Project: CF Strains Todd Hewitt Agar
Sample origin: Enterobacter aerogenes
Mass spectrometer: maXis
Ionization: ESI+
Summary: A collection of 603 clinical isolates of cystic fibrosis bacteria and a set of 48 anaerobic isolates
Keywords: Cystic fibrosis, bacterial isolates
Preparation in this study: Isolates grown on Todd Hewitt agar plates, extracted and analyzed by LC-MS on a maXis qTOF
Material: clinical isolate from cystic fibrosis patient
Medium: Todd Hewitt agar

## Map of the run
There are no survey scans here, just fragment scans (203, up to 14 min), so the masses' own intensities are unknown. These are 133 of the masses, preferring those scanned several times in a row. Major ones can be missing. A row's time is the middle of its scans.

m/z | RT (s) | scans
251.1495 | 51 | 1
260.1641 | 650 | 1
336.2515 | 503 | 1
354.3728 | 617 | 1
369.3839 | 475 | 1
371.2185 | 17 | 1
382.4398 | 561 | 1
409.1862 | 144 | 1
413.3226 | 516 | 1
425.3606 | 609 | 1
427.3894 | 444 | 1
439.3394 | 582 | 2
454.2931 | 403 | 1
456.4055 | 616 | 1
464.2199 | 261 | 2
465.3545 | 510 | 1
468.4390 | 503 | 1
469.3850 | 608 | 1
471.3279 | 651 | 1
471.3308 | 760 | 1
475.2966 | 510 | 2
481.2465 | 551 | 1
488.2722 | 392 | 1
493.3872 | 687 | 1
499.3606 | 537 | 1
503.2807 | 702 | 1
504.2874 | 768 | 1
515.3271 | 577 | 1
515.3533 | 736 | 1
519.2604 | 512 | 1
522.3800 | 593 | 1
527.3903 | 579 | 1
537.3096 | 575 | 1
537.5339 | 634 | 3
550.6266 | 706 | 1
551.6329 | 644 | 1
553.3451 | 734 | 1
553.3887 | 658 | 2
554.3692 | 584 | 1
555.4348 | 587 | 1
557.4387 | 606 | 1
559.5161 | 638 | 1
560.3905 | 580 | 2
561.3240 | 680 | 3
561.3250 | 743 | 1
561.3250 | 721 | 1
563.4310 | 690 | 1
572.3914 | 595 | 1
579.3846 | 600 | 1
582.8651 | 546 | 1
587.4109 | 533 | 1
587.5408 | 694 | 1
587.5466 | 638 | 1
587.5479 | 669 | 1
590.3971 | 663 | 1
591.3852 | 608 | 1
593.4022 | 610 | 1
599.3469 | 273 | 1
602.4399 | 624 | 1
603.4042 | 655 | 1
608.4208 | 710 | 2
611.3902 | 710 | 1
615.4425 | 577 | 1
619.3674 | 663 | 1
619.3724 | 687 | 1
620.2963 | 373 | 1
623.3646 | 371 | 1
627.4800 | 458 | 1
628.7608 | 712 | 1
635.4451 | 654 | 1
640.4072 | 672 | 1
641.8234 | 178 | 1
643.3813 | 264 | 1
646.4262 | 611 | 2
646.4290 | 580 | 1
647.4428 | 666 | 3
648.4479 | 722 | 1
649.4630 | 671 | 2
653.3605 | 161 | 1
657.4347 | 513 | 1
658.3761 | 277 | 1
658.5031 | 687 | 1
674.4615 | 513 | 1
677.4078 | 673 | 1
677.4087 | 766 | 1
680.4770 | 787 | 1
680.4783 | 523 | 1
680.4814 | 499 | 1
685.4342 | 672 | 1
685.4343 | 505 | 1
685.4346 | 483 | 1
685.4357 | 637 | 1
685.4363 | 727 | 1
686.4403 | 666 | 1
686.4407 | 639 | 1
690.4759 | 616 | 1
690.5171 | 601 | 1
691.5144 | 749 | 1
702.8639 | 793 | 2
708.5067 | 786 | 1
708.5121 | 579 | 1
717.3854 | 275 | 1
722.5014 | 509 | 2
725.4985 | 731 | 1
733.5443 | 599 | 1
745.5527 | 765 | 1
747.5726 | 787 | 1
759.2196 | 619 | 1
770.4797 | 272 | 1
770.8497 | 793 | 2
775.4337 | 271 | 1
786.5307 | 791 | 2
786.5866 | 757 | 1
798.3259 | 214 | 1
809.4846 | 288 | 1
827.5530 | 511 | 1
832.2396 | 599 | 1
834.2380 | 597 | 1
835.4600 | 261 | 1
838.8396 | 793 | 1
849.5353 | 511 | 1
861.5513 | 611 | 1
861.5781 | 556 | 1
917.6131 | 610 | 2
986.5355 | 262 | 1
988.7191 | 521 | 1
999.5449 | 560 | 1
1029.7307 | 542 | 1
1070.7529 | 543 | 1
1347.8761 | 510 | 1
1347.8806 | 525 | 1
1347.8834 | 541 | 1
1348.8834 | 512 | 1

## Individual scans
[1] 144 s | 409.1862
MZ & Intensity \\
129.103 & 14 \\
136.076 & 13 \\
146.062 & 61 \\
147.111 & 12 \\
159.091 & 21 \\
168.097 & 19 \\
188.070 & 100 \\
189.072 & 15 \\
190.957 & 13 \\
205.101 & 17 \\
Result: Ion C22H25N4O4+, likely [M+H]+ of C22H24N4O4; structure open. Estimated probability 0.78.
Fragment ions:
m/z 136.076 C8H10NO+
m/z 147.111 C6H15N2O2+
m/z 159.091 C10H11N2+
m/z 168.097 C4H14N3O4+
m/z 188.070 C11H10NO2+
m/z 205.101 C16H13+

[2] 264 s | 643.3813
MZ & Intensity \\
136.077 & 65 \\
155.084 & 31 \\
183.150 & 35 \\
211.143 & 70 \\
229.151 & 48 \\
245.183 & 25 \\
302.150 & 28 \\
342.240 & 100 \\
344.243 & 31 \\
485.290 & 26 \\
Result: Ion C33H51N6O7+, likely [M+H]+ of C33H50N6O7; structure open. Estimated probability 0.78. Class: Polypeptides. A better scan would help confirm this.
Fragment ions:
m/z 155.084 C12H11+
m/z 183.150 C10H19N2O+
m/z 211.143 C11H19N2O2+
m/z 302.150 C16H20N3O3+

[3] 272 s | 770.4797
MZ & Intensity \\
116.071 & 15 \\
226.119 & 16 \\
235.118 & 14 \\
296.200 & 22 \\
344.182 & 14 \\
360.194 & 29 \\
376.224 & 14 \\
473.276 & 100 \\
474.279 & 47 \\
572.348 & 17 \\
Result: Ion C40H64N7O8+, likely [M+H]+ of C40H63N7O8; structure open. Estimated probability 0.84. Class: Polypeptides. A better scan would help confirm this.
Fragment ions:
m/z 116.071 C5H10NO2+
m/z 296.200 C20H26NO+
Candidates for C40H63N7O8 [M+H]+, with the chance of each:
CC(C)CC(NC(=O)C(Cc1ccccc1)NC(=O)C1CCCN1C(=O)C1CCCN1C(=O)C(NC(=O)C(NC(=O)C(N)C(C)C)C(C)C)C(C)C)C(=O)O (in silico) (13%)
none of these (87%)

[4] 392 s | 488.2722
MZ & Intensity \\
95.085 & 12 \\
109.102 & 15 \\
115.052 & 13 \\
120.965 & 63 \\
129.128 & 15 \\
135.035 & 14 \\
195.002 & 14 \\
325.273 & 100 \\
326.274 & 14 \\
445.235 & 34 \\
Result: Probably LPE 17:1, C22H44NO7P, as [M+Na]+. Estimated probability 0.74.
Fragment ions:
m/z 95.085 C7H11+
m/z 129.128 C8H17O+
m/z 195.002 C3H9NaO6P+

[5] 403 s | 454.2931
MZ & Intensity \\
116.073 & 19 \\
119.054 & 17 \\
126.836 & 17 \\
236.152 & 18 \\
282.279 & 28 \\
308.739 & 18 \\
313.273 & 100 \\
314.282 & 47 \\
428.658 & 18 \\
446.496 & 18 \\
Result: Lipid: LPE 16:0 (C21H44NO7P, [M+H]+).
Fragment ions:
m/z 282.279 C18H36NO+
m/z 313.273 C19H37O3+

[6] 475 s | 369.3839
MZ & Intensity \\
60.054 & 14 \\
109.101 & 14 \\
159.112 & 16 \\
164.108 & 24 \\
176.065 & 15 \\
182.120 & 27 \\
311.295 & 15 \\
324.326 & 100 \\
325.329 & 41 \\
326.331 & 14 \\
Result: Ion C23H49N2O+, likely [M+H]+ of C23H48N2O; structure open.

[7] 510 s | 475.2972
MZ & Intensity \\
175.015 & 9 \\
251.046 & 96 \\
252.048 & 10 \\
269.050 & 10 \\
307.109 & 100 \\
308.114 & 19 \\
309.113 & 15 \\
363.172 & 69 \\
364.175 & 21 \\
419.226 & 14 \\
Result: [M+H]+ of C28H43O4P; best candidate, uncertain: bis(2,4-ditert-butylphenyl) hydrogen phosphate, CC(C)(C)c1ccc(OP(=O)(O)Oc2ccc(C(C)(C)C)cc2C(C)(C)C)c(C(C)(C)C)c1. Estimated probability 0.67. Class: Organic phosphoric acids and derivatives.
Fragment ions:
m/z 175.015 C6H8O4P+
m/z 307.109 C16H20O4P+
m/z 363.172 C20H28O4P+
Candidates for C28H43O4P [M+H]+, with the chance of each:
bis(2,4-ditert-butylphenyl) hydrogen phosphate, CC(C)(C)c1ccc(OP(=O)(O)Oc2ccc(C(C)(C)C)cc2C(C)(C)C)c(C(C)(C)C)c1 (67%)
none of these (33%)

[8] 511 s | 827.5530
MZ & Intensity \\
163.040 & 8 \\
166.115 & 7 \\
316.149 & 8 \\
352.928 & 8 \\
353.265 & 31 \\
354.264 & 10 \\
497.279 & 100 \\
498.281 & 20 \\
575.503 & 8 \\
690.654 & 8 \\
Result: Tentatively the lipid PS 38:5 (C44H76NO10P, [M+NH4]+). Estimated probability 0.57.
Fragment ions:
m/z 316.149 C11H27NO7P+
m/z 354.264 C20H36NO4+
m/z 497.279 C25H42N2O6P+

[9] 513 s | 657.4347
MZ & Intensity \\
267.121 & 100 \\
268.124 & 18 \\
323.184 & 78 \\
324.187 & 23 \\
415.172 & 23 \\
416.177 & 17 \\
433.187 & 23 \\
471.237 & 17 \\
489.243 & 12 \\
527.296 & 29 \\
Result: [M+H]+ of C39H60O8; best candidate, uncertain: CC(C)(C)c1cc(CCC(=O)OCC(CO)(CO)COC(=O)CCc2cc(C(C)(C)C)c(O)c(C(C)(C)C)c2)cc(C(C)(C)C)c1O. Estimated probability 0.61. Class: Benzene and substituted derivatives.
Fragment ions:
m/z 267.121 C14H19O5+
m/z 323.184 C18H27O5+
m/z 415.172 C23H27O7+
m/z 433.187 C23H29O8+
m/z 471.237 C27H35O7+
m/z 489.243 C27H37O8+
m/z 527.296 C31H43O7+
Candidates for C39H60O8 [M+H]+, with the chance of each:
CC(C)(C)c1cc(CCC(=O)OCC(CO)(CO)COC(=O)CCc2cc(C(C)(C)C)c(O)c(C(C)(C)C)c2)cc(C(C)(C)C)c1O (61%)
CC(C)(C)c1cc(CCC(=O)OCC(C)(COC(=O)CCc2cc(C(C)(C)C)c(O)c(C(C)(C)C)c2)C(O)O)cc(C(C)(C)C)c1O (7%)
none of these (32%)

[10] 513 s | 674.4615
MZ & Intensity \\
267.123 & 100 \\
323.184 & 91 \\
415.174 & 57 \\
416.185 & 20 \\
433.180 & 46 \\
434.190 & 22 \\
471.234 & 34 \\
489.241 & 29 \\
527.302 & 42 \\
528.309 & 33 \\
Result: Elutes with scan 9, and together they fit one molecule, C39H60O8, as [M+H]+ there and [M+NH4]+ here. [M+NH4]+ of C39H60O8, probably CC(C)(C)c1cc(CCC(=O)OCC(CO)(CO)COC(=O)CCc2cc(C(C)(C)C)c(O)c(C(C)(C)C)c2)cc(C(C)(C)C)c1O.

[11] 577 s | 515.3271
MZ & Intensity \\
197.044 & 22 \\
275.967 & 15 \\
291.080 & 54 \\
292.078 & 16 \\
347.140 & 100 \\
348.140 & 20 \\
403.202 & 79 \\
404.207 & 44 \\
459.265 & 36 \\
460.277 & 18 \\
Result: Ion C31H48O4P+, likely [M+H]+ of C31H47O4P; structure open. A better scan would help confirm this. Estimated probability 0.83.
Fragment ions:
m/z 347.140 C19H24O4P+
m/z 403.202 C23H32O4P+
m/z 459.265 C27H40O4P+
Candidates for C31H47O4P [M+H]+, with the chance of each:
CC(=O)CP(=O)(Oc1ccc(C(C)(C)C)cc1C(C)(C)C)Oc1ccc(C(C)(C)C)cc1C(C)(C)C (in silico) (5%)
CC(C)(C)c1cc2c(c(C(C)(C)C)c1)OP(=O)(O)Oc1c(cc(C(C)(C)C)cc1C(C)(C)C)CCC2 (5%)
none of these (90%)

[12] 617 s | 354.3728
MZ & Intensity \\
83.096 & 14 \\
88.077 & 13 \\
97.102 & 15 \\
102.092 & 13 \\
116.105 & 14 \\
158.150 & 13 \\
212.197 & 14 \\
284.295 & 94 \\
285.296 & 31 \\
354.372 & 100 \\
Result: Ion C23H48NO+, likely [M+H]+ of C23H47NO; structure open.

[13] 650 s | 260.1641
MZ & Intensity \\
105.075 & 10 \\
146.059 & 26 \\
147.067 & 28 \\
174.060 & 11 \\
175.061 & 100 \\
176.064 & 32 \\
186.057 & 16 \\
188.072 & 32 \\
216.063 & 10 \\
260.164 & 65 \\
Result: Ion C16H22NO2+, likely [M+H]+ of C16H21NO2; structure open. Estimated probability 0.98. Class: Quinolines and derivatives.
Fragment ions:
m/z 146.059 C9H8NO+
m/z 188.072 C11H10NO2+
m/z 260.164 C16H22NO2+ (precursor)
Candidates for C16H21NO2 [M+H]+, with the chance of each:
2-heptyl-3-hydroxy-4(1H)-Quinolone, CCCCCCCc1nc2ccccc2c(O)c1O (34%)
none of these (66%)

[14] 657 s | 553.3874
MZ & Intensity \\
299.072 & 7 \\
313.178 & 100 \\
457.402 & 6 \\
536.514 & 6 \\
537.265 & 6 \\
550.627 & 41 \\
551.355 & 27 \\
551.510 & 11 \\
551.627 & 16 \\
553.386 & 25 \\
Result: [M+Na]+ of C33H54O5; a weak lead is vitamin e succinate, Cc1c(C)c2c(c(C)c1OC(=O)CCC(=O)O)CCC(C)(CCCC(C)CCCC(C)CCCC(C)C)O2 or something close to it. Estimated probability 0.57.

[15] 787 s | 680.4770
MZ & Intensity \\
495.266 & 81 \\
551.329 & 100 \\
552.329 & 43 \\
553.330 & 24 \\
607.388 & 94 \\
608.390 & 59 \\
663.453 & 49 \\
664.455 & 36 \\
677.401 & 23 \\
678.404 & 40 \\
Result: Likely Tris(2,4-di-tert-butylphenyl)phosphate, CC(C)(C)c1ccc(OP(=O)(Oc2ccc(C(C)(C)C)cc2C(C)(C)C)Oc2ccc(C(C)(C)C)cc2C(C)(C)C)c(C(C)(C)C)c1 or a close isomer (C42H63O4P, [M+NH4]+).

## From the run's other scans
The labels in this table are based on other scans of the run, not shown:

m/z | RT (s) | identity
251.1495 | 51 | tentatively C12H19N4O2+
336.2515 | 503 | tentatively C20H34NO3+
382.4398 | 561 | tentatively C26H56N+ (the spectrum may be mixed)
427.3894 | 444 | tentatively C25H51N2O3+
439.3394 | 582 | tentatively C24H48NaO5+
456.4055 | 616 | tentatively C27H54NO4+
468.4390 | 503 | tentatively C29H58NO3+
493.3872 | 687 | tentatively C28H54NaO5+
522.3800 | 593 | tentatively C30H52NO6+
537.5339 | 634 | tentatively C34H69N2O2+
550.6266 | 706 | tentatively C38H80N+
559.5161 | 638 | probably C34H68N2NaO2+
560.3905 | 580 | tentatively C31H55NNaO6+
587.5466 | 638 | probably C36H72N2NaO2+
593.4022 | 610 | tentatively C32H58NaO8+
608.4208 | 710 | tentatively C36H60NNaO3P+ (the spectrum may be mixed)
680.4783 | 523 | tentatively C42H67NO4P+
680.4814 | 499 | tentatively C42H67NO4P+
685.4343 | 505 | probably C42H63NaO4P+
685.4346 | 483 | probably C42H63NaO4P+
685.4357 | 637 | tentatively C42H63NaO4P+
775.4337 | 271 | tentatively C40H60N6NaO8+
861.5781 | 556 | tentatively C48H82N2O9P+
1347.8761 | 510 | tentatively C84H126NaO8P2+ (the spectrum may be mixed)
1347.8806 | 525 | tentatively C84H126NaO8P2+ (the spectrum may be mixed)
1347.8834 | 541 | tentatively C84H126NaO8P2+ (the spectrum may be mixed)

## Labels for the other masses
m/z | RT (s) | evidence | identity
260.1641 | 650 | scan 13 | probably C16H21NO2 [M+H]+
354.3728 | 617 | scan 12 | probably C23H47NO [M+H]+
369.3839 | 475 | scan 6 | probably C23H48N2O [M+H]+
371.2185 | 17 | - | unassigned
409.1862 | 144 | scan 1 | probably C22H24N4O4 [M+H]+
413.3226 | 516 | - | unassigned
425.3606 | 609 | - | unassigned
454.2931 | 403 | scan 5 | LPE 16:0, C21H44NO7P [M+H]+
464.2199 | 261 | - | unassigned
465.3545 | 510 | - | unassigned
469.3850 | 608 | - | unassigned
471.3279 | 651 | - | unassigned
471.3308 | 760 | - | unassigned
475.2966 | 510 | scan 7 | tentatively bis(2,4-ditert-butylphenyl) hydrogen phosphate, C28H43O4P [M+H]+, usually a lab contaminant
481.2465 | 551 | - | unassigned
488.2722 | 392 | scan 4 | likely LPE 17:1, C22H44NO7P [M+Na]+, often an added standard
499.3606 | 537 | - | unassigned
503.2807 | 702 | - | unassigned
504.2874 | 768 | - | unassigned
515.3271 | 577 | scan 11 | probably C31H47O4P [M+H]+
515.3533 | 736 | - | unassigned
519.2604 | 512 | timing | probably [M+2Na-H]+ of the molecule that gives 475.2966 (C28H43O4P), usually a lab contaminant
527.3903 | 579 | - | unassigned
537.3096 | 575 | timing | probably [M+Na]+ of the molecule that gives 515.3271 (C31H47O4P)
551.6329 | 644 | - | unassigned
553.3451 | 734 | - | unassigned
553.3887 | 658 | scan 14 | tentatively vitamin e succinate or an isomer, C33H54O5 [M+Na]+
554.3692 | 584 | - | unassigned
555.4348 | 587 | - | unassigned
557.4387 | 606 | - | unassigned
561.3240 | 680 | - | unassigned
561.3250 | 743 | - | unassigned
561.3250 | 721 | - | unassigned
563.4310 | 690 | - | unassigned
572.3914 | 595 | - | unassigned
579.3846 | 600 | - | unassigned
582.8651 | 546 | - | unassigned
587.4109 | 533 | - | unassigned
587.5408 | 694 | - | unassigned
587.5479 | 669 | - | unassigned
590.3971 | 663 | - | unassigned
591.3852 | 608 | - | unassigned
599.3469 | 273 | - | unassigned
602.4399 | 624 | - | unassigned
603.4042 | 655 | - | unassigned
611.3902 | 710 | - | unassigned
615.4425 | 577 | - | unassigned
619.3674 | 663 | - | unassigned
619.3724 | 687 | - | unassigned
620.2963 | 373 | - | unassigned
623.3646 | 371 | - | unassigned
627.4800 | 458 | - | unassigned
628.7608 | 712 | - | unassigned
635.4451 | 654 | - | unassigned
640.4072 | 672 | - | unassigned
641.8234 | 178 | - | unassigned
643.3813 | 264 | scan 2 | probably C33H50N6O7 [M+H]+
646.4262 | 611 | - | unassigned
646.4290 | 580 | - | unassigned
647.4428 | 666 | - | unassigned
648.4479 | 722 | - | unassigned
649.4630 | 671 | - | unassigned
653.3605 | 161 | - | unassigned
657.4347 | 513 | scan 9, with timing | probably [M+H]+ of the molecule that gives 674.4615 (C39H60O8), usually a lab contaminant
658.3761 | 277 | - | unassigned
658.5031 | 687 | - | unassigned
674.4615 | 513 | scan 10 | likely CC(C)(C)c1cc(CCC(=O)OCC(CO)(CO)COC(=O)CCc2cc(C(C)(C)C)c(O)c(C(C)(C)C)c2)cc(C(C)(C)C)c1O, C39H60O8 [M+NH4]+, usually a lab contaminant
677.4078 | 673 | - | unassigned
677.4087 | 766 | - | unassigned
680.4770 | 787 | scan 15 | likely Tris(2,4-di-tert-butylphenyl)phosphate or an isomer, C42H63O4P [M+NH4]+, usually a lab contaminant
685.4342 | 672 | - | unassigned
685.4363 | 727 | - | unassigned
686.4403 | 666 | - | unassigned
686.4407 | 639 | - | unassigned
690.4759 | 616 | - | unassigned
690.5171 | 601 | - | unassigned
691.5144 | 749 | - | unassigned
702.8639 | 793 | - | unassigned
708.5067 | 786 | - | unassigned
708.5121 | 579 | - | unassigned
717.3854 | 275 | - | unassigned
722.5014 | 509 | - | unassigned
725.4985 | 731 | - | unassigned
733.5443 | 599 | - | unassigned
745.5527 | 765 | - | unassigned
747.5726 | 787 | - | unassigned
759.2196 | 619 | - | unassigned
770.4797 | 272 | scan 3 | probably C40H63N7O8 [M+H]+
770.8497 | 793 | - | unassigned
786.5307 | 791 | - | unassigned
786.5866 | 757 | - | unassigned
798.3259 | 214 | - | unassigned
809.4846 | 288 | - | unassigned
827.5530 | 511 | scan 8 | tentatively PS 38:5, C44H76NO10P [M+NH4]+
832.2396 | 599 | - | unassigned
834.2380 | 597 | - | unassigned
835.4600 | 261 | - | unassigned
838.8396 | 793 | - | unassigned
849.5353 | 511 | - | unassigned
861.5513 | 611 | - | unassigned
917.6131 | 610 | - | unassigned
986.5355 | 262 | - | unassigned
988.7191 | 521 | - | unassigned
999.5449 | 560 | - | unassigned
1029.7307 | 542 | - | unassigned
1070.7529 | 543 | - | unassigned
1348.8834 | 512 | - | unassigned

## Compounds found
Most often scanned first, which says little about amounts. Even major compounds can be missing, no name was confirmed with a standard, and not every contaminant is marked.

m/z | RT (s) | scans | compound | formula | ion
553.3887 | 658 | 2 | tentatively vitamin e succinate or an isomer | C33H54O5 | [M+Na]+
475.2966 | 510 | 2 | tentatively bis(2,4-ditert-butylphenyl) hydrogen phosphate, usually a lab contaminant | C28H43O4P | [M+H]+
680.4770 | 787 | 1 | likely Tris(2,4-di-tert-butylphenyl)phosphate or an isomer, usually a lab contaminant | C42H63O4P | [M+NH4]+
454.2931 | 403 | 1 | LPE 16:0 | C21H44NO7P | [M+H]+
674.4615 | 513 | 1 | likely CC(C)(C)c1cc(CCC(=O)OCC(CO)(CO)COC(=O)CCc2cc(C(C)(C)C)c(O)c(C(C)(C)C)c2)cc(C(C)(C)C)c1O, usually a lab contaminant | C39H60O8 | [M+NH4]+
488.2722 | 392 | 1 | likely LPE 17:1, often an added standard | C22H44NO7P | [M+Na]+
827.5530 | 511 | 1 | tentatively PS 38:5 | C44H76NO10P | [M+NH4]+